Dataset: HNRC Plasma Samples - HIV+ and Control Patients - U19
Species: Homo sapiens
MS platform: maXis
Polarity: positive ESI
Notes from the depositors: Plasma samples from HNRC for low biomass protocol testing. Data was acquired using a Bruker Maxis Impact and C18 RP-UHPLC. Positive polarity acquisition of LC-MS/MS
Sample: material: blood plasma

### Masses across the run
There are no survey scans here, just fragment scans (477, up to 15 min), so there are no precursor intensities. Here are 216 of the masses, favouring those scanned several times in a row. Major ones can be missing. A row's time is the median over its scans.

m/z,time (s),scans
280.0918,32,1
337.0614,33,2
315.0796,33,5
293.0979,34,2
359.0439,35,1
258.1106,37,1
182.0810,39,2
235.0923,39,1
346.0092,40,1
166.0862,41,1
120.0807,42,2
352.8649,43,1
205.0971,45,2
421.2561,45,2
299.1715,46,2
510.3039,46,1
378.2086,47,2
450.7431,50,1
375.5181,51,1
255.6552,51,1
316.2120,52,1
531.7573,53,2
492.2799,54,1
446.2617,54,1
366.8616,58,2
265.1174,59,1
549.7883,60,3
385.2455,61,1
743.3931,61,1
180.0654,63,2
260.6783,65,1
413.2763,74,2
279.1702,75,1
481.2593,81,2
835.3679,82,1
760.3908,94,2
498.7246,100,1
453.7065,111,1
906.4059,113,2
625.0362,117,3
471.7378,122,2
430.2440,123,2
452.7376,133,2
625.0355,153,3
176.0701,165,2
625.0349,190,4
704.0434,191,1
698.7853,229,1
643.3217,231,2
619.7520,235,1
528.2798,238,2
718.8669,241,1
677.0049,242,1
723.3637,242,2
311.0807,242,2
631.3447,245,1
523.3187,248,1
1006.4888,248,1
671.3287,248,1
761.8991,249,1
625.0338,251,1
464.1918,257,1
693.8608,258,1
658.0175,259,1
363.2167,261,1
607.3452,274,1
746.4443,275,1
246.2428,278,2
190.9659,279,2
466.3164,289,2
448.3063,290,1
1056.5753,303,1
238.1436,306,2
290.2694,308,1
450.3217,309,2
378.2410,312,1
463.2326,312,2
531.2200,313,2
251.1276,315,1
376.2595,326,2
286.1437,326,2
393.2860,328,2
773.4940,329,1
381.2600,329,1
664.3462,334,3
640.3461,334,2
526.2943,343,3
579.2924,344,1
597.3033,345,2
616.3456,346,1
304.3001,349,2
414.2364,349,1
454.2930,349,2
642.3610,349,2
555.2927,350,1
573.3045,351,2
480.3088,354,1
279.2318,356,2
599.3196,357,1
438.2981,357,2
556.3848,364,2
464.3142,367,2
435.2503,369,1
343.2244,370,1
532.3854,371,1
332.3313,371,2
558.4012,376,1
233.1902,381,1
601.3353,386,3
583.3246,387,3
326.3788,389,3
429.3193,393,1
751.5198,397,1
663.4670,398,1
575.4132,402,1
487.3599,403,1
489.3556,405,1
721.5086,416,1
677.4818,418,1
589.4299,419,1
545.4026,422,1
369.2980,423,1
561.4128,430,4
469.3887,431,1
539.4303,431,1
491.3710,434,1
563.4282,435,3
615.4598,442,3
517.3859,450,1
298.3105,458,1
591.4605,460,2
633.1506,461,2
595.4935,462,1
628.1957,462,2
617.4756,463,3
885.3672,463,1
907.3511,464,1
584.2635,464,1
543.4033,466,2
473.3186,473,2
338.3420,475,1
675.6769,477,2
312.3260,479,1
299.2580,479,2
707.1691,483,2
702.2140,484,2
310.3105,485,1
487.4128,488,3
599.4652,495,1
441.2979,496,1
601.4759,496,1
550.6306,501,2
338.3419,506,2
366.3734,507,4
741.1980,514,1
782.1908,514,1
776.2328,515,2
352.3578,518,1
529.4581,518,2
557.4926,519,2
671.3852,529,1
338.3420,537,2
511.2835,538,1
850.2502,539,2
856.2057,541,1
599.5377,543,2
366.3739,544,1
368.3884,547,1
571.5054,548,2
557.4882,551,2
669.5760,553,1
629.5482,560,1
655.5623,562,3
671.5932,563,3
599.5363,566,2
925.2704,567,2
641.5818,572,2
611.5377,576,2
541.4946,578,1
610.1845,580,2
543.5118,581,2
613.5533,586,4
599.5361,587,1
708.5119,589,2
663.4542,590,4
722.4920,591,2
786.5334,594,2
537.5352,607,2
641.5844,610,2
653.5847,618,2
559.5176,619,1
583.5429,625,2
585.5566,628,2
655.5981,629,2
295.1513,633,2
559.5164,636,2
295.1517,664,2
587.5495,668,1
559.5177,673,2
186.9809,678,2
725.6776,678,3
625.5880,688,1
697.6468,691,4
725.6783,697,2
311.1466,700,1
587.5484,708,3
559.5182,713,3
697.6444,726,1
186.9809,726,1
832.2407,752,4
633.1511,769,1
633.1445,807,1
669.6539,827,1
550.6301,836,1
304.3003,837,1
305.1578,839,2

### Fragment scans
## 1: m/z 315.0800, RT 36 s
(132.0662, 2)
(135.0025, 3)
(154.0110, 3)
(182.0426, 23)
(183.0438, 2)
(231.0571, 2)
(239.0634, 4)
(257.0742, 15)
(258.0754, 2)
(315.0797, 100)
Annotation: Level 3: C10H16N2O8 | [M+Na]+ | EDTA or isomer | C(=O)(O)CN(CCN(CC(=O)O)CC(=O)O)CC(=O)O. Compound class: Carboxylic acids and derivatives.
Annotated peaks: 154.0110 C4H5NNaO4+; 182.0426 C6H9NNaO4+; 239.0634 C8H12N2NaO5+ (loss of C2H4O3); 257.0742 C8H14N2NaO6+ (loss of C2H2O2); 315.0797 precursor

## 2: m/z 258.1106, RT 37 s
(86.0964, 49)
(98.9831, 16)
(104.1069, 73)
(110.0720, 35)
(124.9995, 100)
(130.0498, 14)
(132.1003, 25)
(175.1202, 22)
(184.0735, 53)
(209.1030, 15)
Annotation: C8H20NO6P, [M+H]+: Glycero-3-phosphocholine or an isomer (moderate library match). C[N+](C)(C)CCOP(=O)([O-])OCC(O)CO The isomer LPE O-3:0 (CCCOCC(O)COP(=O)(O)OCCN) fits about as well. (Lipids and lipid-like molecules > Glycerophospholipids).
Annotated peaks: 86.0964 C5H12N+; 104.1069 C5H14NO+; 124.9995 C2H6O4P+; 184.0735 C5H15NO4P+ (loss of C3H6O2)

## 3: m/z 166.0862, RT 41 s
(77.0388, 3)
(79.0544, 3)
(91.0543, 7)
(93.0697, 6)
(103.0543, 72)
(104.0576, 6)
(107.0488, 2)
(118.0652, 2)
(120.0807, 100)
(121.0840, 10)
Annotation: C9H11NO2, seen as [M+H]+. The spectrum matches Phenylalanine, NC(Cc1ccccc1)C(=O)O (MSI level 2). (Organic acids and derivatives > Carboxylic acids and derivatives).
Annotated peaks: 79.0544 C6H7+ from *c1ccccc1; 91.0543 C7H7+ benzyl/tropylium; 93.0697 C7H9+ from *Cc1ccccc1; 103.0543 C8H7+ (loss of CH5NO2); 107.0488 C7H7O+ (loss of C2H5NO); 118.0652 C8H8N+ (loss of CH4O2); 120.0807 C8H10N+ phenylalanine immonium

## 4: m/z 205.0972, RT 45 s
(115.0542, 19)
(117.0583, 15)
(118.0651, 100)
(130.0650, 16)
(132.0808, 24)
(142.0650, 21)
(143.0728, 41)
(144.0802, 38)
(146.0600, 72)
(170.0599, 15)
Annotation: Putatively Tryptophan (C11H12N2O2, [M+H]+): NC(Cc1c[nH]c2ccccc12)C(=O)O. (Organoheterocyclic compounds > Indoles and derivatives).
Annotated peaks: 115.0542 C9H7+ (loss of C2H6N2O2); 118.0651 C8H8N+ from *c1c[nH]c2ccccc12; 130.0650 C9H8N+ indolylmethyl (quinolinium); 132.0808 C9H10N+ from *Cc1c[nH]c2ccccc12; 142.0650 C10H8N+ (loss of CH5NO2); 143.0728 C10H9N+•; 144.0802 C10H10N+ (loss of CH3NO2); 146.0600 C9H8NO+ (loss of C2H5NO); 170.0599 C11H8NO+ (loss of H2O + NH3)

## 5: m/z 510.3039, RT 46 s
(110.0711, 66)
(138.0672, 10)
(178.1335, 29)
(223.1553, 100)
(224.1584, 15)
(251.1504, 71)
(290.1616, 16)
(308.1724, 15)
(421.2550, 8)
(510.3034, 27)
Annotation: [M+H]+ of C23H39N7O6; a weak lead is CC(C)CC(NC(=O)CNC(=O)C(CC(C)C)NC(=O)C(N)Cc1cnc[nH]1)C(=O)NC(C)C(=O)O or something close to it. (p = 0.52). Likely class: Polypeptides.
Structure candidates for C23H39N7O6 [M+H]+, most likely first: CC(C)CC(NC(=O)CNC(=O)C(CC(C)C)NC(=O)C(N)Cc1cnc[nH]1)C(=O)NC(C)C(=O)O (32%); CCC(C)C(NC(=O)C(N)Cc1cnc[nH]1)C(=O)NCC(=O)NC(CC(C)C)C(=O)NC(C)C(=O)O (in silico) (3%); other (65%)
Annotated peaks: 110.0711 C5H8N3+; 138.0672 C8H10O2+•; 178.1335 C10H16N3+; 223.1553 C11H19N4O+; 251.1504 C12H19N4O2+; 290.1616 C14H20N5O2+; 308.1724 C14H22N5O3+; 421.2550 C20H33N6O4+ (loss of C3H7NO2); 510.3034 precursor

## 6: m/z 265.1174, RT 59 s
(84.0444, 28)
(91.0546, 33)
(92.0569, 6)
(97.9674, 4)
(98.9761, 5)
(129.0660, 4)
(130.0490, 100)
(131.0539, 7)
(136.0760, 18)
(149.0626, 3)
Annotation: Neutral formula C13H16N2O4 ([M+H]+); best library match Phenylacetylglutamine, SMILES N=C(O)CCC(N=C(O)Cc1ccccc1)C(=O)O. Class: Organic acids and derivatives > Carboxylic acids and derivatives.
Annotated peaks: 84.0444 C4H6NO+; 91.0546 C7H7+ benzyl/tropylium; 129.0660 C5H9N2O2+; 130.0490 C5H8NO3+ from *C(CCC(=N)O)C(=O)O; 136.0760 C8H10NO+ from *N=C(O)Cc1ccccc1

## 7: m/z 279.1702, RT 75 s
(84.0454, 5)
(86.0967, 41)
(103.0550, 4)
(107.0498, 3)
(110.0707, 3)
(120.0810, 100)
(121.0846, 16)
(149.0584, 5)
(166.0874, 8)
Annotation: [M+H]+ of C15H22N2O3; a weak lead is H-Phe-Leu-OH, CC(C)CC(NC(=O)C(N)Cc1ccccc1)C(=O)O or something close to it. (p = 0.54). Likely class: Carboxylic acids and derivatives.
Annotated peaks: 86.0967 C5H12N+; 103.0550 C8H7+; 120.0810 C8H10N+

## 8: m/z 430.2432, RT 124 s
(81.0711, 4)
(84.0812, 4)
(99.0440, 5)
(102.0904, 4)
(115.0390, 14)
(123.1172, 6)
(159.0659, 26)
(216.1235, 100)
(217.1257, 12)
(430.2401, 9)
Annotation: Likely COC(=O)CCC(=O)OCCN1C(C)(C)CC(OC(=O)CCC(=O)OC)CC1(C)C (C21H35NO8, [M+H]+). (p = 0.78). Likely class: Carboxylic acids and derivatives.
Structure candidates for C21H35NO8 [M+H]+, most likely first: COC(=O)CCC(=O)OCCN1C(C)(C)CC(OC(=O)CCC(=O)OC)CC1(C)C (78%); other (22%)
Annotated peaks: 99.0440 C5H7O2+; 102.0904 C5H12NO+; 115.0390 C5H7O3+ from *C(=O)CCC(=O)OC; 123.1172 C9H15+; 159.0659 C7H11O4+ from *CCOC(=O)CCC(=O)OC; 216.1235 C10H18NO4+; 430.2401 precursor

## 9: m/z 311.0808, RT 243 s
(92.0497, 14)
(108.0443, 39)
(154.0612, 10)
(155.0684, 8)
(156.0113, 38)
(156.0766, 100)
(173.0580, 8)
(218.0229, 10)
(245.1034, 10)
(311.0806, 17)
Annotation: Likely Sulfadimethoxine, COc1cc(NS(=O)(=O)c2ccc(N)cc2)nc(OC)n1 (C12H14N4O4S, [M+H]+). (p = 0.79). Likely class: Benzene and substituted derivatives.
Structure candidates for C12H14N4O4S [M+H]+, most likely first: Sulfadimethoxine, COc1cc(NS(=O)(=O)c2ccc(N)cc2)nc(OC)n1 (79%); sulphamoprine, COc1cc(OC)nc(NS(=O)(=O)c2ccc(N)cc2)n1 (9%); Sulfadoxine, COc1ncnc(NS(=O)(=O)c2ccc(N)cc2)c1OC (5%); other (7%)
Annotated peaks: 92.0497 C6H6N+ from *c1ccc(N)cc1; 108.0443 C6H6NO+; 154.0612 C6H8N3O2+ from *Nc1cc(OC)nc(OC)n1; 156.0113 C6H6NO2S+ from *S(=O)(=O)c1ccc(N)cc1; 156.0766 C6H10N3O2+ from *Nc1cc(OC)nc(OC)n1; 218.0229 C6H8N3O4S+ from *S(=O)(=O)Nc1cc(OC)nc(OC)n1; 245.1034 C12H13N4O2+ (loss of H2O2S); 311.0806 precursor

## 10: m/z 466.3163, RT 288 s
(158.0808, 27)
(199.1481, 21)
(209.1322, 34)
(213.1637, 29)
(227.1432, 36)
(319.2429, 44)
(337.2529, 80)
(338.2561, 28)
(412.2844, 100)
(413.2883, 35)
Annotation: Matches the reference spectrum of glycocholic acid. Formula C26H43NO6, ion [M+H]+, structure CC(CCC(=O)NCC(=O)O)C1CCC2C3C(O)CC4CC(O)CCC4(C)C3CC(O)C12C. (Lipids and lipid-like molecules > Steroids and steroid derivatives).
Annotated peaks: 158.0808 C7H12NO3+ from *C(C)CCC(=O)NCC(=O)O; 199.1481 C15H19+; 209.1322 C16H17+; 213.1637 C16H21+; 227.1432 C16H19O+; 319.2429 C24H31+; 337.2529 C24H33O+; 412.2844 C26H38NO3+ (loss of 3 H2O)

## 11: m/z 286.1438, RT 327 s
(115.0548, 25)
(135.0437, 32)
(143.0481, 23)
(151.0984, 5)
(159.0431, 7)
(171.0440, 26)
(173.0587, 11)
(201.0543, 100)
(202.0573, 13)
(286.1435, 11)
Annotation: [M+H]+, C17H19NO3, O=C(C=CC=Cc1ccc2c(c1)OCO2)N1CCCCC1, Piperine [level 2]. (Alkaloids and derivatives).
Annotated peaks: 115.0548 C9H7+; 135.0437 C8H7O2+; 143.0481 C10H7O+; 159.0431 C10H7O2+; 171.0440 C11H7O2+; 173.0587 C11H9O2+ from *C=CC=Cc1ccc2c(c1)OCO2; 201.0543 C12H9O3+ from *C(=O)C=CC=Cc1ccc2c(c1)OCO2; 286.1435 precursor

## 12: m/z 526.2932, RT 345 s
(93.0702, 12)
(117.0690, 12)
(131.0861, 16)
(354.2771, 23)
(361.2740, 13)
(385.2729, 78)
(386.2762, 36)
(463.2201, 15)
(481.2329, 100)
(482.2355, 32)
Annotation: Fragments are those of a lysophosphatidylethanolamine. Mass fits LPE 22:6, C27H44NO7P, as [M+H]+.
Annotated peaks: 93.0702 C7H9+; 117.0690 C9H9+; 131.0861 C10H11+; 361.2740 C23H37O3+; 385.2729 C25H37O3+; 481.2329 C25H38O7P+ (loss of C2H7N)

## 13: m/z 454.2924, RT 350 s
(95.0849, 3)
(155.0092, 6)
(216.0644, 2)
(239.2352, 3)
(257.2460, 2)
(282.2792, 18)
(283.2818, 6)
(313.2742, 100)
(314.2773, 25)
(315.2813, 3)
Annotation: Level 3: LPE 16:0 | C21H44NO7P | [M+H]+.
Annotated peaks: 282.2792 C18H36NO+; 313.2742 C19H37O3+

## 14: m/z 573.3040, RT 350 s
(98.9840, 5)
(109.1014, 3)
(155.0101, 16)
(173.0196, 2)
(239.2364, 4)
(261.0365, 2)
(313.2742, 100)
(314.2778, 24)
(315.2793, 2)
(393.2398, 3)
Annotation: Probably LPI 16:0, C25H49O12P, as [M+H]+. (p = 0.90).
Annotated peaks: 98.9840 H4O4P+; 155.0101 C3H8O5P+; 239.2364 C16H31O+; 313.2742 C19H37O3+

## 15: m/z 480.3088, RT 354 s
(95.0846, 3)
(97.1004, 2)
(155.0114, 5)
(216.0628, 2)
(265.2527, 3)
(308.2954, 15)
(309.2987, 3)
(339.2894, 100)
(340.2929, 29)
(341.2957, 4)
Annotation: lysophosphatidylethanolamine; LPE 18:1; C23H46NO7P; [M+H]+.
Annotated peaks: 308.2954 C20H38NO+; 339.2894 C21H39O3+

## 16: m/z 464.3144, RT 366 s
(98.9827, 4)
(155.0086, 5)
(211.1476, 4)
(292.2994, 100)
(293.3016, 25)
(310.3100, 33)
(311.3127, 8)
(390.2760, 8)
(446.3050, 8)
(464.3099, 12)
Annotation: LPE O-18:2, C23H46NO6P, [M+H]+ (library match). (ether lysophosphatidylethanolamine).
Annotated peaks: 292.2994 C20H38N+; 310.3100 C20H40NO+; 390.2760 C20H41NO4P+ (loss of C3H6O2); 464.3099 precursor

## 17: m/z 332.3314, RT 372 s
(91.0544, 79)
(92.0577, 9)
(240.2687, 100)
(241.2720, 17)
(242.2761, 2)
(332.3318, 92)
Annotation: Benzyl-dimethyl-tetradecylammonium, CCCCCCCCCCCCCC[N+](C)(C)Cc1ccccc1 or a close isomer (C23H42N, [M]+). (p = 0.97). Likely class: Benzene and substituted derivatives.
Annotated peaks: 91.0544 C7H7+; 240.2687 C16H34N+ (loss of C7H8); 332.3318 precursor

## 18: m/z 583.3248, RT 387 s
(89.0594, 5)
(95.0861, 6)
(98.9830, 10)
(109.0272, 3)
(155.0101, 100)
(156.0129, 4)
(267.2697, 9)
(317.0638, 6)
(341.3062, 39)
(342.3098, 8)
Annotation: Probably LPI 18:0, C27H53O12P, as [M+H-H2O]+. (p = 0.77).
Annotated peaks: 89.0594 C4H9O2+; 95.0861 C7H11+; 155.0101 C3H8O5P+; 317.0638 C9H18O10P+; 341.3062 C21H41O3+

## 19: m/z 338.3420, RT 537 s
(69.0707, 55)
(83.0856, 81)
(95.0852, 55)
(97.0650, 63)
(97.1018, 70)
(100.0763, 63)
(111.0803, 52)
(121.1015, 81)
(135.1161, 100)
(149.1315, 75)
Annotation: Tentatively the lipid FA 22:1 amide (C22H43NO, [M+H]+). (p = 0.97).
Annotated peaks: 69.0707 C5H9+; 83.0856 C6H11+; 95.0852 C7H11+; 97.0650 C6H9O+; 97.1018 C7H13+; 100.0763 C5H10NO+; 111.0803 C7H11O+; 121.1015 C9H13+; 135.1161 C10H15+; 149.1315 C11H17+

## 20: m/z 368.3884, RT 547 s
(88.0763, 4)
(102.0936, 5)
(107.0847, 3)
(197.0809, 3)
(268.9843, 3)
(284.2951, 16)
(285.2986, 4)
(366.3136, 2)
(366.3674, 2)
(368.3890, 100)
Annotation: [M+H]+ of C24H49NO; a weak lead is N-hexyloctadecanamide, CCCCCCCCCCCCCCCCCC(=O)NCCCCCC or something close to it. (p = 0.51).
Structure candidates for C24H49NO [M+H]+, most likely first: N-hexyloctadecanamide, CCCCCCCCCCCCCCCCCC(=O)NCCCCCC (43%); other (57%)
Annotated peaks: 88.0763 C4H10NO+; 107.0847 C8H11+; 284.2951 C18H38NO+ (loss of C6H12); 368.3890 precursor

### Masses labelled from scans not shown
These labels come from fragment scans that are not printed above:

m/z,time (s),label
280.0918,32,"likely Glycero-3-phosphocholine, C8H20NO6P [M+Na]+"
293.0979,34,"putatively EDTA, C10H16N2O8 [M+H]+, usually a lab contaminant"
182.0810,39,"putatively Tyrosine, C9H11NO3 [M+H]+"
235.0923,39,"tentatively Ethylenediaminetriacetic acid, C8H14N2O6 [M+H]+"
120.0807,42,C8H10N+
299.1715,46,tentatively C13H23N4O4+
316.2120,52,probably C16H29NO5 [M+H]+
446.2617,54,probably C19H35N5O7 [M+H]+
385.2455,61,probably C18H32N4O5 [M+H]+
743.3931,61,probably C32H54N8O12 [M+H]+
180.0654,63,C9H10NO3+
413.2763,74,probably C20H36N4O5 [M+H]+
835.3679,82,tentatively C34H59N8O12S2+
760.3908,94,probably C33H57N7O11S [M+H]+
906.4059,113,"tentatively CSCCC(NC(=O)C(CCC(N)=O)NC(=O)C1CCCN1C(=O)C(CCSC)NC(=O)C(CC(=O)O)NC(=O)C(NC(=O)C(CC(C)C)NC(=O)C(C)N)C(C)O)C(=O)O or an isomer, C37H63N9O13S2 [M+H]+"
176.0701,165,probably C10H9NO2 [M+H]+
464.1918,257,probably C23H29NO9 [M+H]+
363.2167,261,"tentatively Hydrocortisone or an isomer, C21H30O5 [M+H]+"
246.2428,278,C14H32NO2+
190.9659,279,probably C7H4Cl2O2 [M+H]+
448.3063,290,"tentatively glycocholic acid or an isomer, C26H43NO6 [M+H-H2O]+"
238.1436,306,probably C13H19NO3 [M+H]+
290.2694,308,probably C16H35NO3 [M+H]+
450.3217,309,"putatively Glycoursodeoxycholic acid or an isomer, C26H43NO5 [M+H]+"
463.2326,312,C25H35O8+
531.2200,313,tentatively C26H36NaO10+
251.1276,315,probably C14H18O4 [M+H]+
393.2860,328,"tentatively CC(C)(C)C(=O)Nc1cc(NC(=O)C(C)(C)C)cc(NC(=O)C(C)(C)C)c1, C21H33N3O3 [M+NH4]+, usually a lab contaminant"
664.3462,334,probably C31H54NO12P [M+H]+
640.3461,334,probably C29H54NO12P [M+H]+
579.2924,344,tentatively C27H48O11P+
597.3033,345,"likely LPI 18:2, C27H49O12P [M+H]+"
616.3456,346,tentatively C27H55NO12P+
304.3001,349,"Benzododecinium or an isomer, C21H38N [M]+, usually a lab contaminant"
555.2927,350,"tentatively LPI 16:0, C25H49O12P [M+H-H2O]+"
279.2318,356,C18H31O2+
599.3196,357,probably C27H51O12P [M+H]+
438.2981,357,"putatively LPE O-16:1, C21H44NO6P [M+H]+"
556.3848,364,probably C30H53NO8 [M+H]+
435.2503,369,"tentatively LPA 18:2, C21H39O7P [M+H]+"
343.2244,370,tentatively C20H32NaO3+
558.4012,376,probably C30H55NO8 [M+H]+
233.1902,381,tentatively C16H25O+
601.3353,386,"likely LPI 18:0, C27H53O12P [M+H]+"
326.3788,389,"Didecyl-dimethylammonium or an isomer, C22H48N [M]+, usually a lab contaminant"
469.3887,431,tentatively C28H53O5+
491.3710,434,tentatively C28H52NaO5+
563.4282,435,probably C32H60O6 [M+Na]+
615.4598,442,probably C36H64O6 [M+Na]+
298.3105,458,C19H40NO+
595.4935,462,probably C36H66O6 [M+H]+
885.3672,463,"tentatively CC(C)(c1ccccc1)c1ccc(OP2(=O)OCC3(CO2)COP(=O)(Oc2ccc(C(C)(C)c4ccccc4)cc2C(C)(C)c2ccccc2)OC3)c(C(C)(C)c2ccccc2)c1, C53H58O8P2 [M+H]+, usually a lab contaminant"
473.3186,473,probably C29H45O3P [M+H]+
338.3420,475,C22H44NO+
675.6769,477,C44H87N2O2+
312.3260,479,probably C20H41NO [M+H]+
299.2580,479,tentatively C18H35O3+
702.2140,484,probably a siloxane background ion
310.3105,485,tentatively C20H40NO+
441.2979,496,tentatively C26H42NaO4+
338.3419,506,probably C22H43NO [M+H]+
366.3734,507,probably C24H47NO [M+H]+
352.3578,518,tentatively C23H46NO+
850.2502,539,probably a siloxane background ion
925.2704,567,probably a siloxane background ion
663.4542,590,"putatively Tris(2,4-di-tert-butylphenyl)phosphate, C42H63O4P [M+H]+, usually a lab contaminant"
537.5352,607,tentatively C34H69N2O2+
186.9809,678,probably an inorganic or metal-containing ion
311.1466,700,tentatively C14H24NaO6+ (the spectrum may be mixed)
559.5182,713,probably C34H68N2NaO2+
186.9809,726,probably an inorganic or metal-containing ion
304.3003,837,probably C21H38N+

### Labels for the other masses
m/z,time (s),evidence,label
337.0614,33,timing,"probably [M+2Na-H]+ of the molecule that gives 293.0979 (putatively EDTA), usually a lab contaminant"
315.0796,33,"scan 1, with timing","probably [M+Na]+ of the molecule that gives 293.0979 (putatively EDTA), usually a lab contaminant"
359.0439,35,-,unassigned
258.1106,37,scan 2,"tentatively Glycero-3-phosphocholine or an isomer, C8H20NO6P [M+H]+"
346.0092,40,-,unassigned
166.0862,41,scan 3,"putatively Phenylalanine, C9H11NO2 [M+H]+"
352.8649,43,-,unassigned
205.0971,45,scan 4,"putatively Tryptophan, C11H12N2O2 [M+H]+"
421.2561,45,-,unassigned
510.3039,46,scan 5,"tentatively CC(C)CC(NC(=O)CNC(=O)C(CC(C)C)NC(=O)C(N)Cc1cnc[nH]1)C(=O)NC(C)C(=O)O or an isomer, C23H39N7O6 [M+H]+"
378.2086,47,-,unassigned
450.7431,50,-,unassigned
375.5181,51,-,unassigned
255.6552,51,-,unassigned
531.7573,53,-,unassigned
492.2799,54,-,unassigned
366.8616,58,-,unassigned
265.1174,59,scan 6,"putatively Phenylacetylglutamine, C13H16N2O4 [M+H]+"
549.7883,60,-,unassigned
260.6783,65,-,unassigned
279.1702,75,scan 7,"tentatively H-Phe-Leu-OH or an isomer, C15H22N2O3 [M+H]+"
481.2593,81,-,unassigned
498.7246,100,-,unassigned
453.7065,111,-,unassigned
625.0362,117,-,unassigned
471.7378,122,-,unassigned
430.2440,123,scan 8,"likely COC(=O)CCC(=O)OCCN1C(C)(C)CC(OC(=O)CCC(=O)OC)CC1(C)C, C21H35NO8 [M+H]+, usually a lab contaminant"
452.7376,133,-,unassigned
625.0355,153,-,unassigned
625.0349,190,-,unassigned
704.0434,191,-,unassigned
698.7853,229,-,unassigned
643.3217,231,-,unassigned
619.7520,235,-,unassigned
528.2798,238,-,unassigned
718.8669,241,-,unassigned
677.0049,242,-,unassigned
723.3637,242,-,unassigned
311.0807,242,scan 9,"likely Sulfadimethoxine, C12H14N4O4S [M+H]+, often an added standard"
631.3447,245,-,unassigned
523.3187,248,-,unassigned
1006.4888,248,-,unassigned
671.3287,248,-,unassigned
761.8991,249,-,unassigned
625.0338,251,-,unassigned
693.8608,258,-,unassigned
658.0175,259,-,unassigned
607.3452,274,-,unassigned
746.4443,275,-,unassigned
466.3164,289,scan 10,"putatively glycocholic acid, C26H43NO6 [M+H]+"
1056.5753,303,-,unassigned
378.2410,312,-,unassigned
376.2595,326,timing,"probably [M+H]+ of the molecule that gives 393.2860 (C21H33N3O3), usually a lab contaminant"
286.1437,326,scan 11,"putatively Piperine, C17H19NO3 [M+H]+"
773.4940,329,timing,"probably [2M+Na]+ of the molecule that gives 393.2860 (C21H33N3O3), usually a lab contaminant"
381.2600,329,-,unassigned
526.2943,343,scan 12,"LPE 22:6, C27H44NO7P [M+H]+"
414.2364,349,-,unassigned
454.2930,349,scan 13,"LPE 16:0, C21H44NO7P [M+H]+"
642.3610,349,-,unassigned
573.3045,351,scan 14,"likely LPI 16:0, C25H49O12P [M+H]+"
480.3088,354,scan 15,"LPE 18:1, C23H46NO7P [M+H]+"
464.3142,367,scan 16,"putatively LPE O-18:2, C23H46NO6P [M+H]+"
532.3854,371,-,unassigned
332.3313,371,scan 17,"Benzyl-dimethyl-tetradecylammonium or an isomer, C23H42N [M]+, usually a lab contaminant"
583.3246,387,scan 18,"likely LPI 18:0, C27H53O12P [M+H-H2O]+"
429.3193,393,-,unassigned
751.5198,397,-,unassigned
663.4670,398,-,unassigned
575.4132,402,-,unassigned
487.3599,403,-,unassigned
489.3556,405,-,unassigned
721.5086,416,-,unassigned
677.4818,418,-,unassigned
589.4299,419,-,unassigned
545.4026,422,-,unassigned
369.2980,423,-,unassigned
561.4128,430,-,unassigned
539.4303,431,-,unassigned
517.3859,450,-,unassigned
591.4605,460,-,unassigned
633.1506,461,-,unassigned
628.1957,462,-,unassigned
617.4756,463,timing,probably [M+Na]+ of the molecule that gives 595.4935 (C36H66O6)
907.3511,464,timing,"probably [M+Na]+ of the molecule that gives 885.3672 (C53H58O8P2), usually a lab contaminant"
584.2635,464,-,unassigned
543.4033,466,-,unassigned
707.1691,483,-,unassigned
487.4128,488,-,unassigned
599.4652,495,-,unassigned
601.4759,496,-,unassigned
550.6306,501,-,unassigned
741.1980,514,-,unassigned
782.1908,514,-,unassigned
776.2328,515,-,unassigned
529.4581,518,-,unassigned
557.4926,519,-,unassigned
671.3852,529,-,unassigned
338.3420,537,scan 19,"tentatively FA 22:1 amide, C22H43NO [M+H]+, usually a lab contaminant"
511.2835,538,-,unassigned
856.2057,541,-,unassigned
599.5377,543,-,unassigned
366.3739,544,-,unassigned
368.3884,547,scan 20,"tentatively N-hexyloctadecanamide or an isomer, C24H49NO [M+H]+"
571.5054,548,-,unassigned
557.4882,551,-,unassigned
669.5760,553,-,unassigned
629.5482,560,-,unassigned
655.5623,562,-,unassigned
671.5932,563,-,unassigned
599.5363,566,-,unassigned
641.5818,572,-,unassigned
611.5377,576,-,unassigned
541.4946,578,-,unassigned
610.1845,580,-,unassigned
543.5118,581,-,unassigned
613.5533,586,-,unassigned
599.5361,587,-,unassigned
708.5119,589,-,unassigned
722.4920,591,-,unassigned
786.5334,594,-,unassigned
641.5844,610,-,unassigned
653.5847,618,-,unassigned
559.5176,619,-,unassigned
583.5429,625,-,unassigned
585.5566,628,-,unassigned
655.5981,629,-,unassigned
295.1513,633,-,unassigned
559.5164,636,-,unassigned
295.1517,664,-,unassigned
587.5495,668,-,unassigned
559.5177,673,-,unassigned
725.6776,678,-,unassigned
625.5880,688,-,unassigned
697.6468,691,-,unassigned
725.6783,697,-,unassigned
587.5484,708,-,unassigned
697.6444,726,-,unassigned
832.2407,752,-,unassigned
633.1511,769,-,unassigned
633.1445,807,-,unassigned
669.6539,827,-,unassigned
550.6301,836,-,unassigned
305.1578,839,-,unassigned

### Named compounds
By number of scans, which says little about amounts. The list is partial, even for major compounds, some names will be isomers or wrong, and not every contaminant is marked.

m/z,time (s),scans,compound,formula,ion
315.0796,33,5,"putatively EDTA, usually a lab contaminant",C10H16N2O8,probably [M+Na]+
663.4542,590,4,"putatively Tris(2,4-di-tert-butylphenyl)phosphate, usually a lab contaminant",C42H63O4P,[M+H]+
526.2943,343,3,LPE 22:6,C27H44NO7P,[M+H]+
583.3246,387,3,likely LPI 18:0,C27H53O12P,[M+H-H2O]+
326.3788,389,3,"Didecyl-dimethylammonium or an isomer, usually a lab contaminant",C22H48N,[M]+
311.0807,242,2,"likely Sulfadimethoxine, often an added standard",C12H14N4O4S,[M+H]+
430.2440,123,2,"likely COC(=O)CCC(=O)OCCN1C(C)(C)CC(OC(=O)CCC(=O)OC)CC1(C)C, usually a lab contaminant",C21H35NO8,[M+H]+
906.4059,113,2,tentatively CSCCC(NC(=O)C(CCC(N)=O)NC(=O)C1CCCN1C(=O)C(CCSC)NC(=O)C(CC(=O)O)NC(=O)C(NC(=O)C(CC(C)C)NC(=O)C(C)N)C(C)O)C(=O)O or an isomer,C37H63N9O13S2,[M+H]+
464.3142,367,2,putatively LPE O-18:2,C23H46NO6P,[M+H]+
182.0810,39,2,putatively Tyrosine,C9H11NO3,[M+H]+
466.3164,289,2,putatively glycocholic acid,C26H43NO6,[M+H]+
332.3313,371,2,"Benzyl-dimethyl-tetradecylammonium or an isomer, usually a lab contaminant",C23H42N,[M]+
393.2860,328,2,"tentatively CC(C)(C)C(=O)Nc1cc(NC(=O)C(C)(C)C)cc(NC(=O)C(C)(C)C)c1, usually a lab contaminant",C21H33N3O3,[M+NH4]+
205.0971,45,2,putatively Tryptophan,C11H12N2O2,[M+H]+
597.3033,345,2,likely LPI 18:2,C27H49O12P,[M+H]+
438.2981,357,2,putatively LPE O-16:1,C21H44NO6P,[M+H]+
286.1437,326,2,putatively Piperine,C17H19NO3,[M+H]+
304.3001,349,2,"Benzododecinium or an isomer, usually a lab contaminant",C21H38N,[M]+
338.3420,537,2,"tentatively FA 22:1 amide, usually a lab contaminant",C22H43NO,[M+H]+
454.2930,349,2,LPE 16:0,C21H44NO7P,[M+H]+
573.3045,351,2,likely LPI 16:0,C25H49O12P,[M+H]+
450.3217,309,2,putatively Glycoursodeoxycholic acid or an isomer,C26H43NO5,[M+H]+
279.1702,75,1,tentatively H-Phe-Leu-OH or an isomer,C15H22N2O3,[M+H]+
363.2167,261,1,tentatively Hydrocortisone or an isomer,C21H30O5,[M+H]+
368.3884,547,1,tentatively N-hexyloctadecanamide or an isomer,C24H49NO,[M+H]+
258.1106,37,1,tentatively Glycero-3-phosphocholine or an isomer,C8H20NO6P,[M+H]+
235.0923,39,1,tentatively Ethylenediaminetriacetic acid,C8H14N2O6,[M+H]+
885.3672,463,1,"tentatively CC(C)(c1ccccc1)c1ccc(OP2(=O)OCC3(CO2)COP(=O)(Oc2ccc(C(C)(C)c4ccccc4)cc2C(C)(C)c2ccccc2)OC3)c(C(C)(C)c2ccccc2)c1, usually a lab contaminant",C53H58O8P2,[M+H]+
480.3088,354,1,LPE 18:1,C23H46NO7P,[M+H]+
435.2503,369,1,tentatively LPA 18:2,C21H39O7P,[M+H]+
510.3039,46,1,tentatively CC(C)CC(NC(=O)CNC(=O)C(CC(C)C)NC(=O)C(N)Cc1cnc[nH]1)C(=O)NC(C)C(=O)O or an isomer,C23H39N7O6,[M+H]+
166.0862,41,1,putatively Phenylalanine,C9H11NO2,[M+H]+
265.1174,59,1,putatively Phenylacetylglutamine,C13H16N2O4,[M+H]+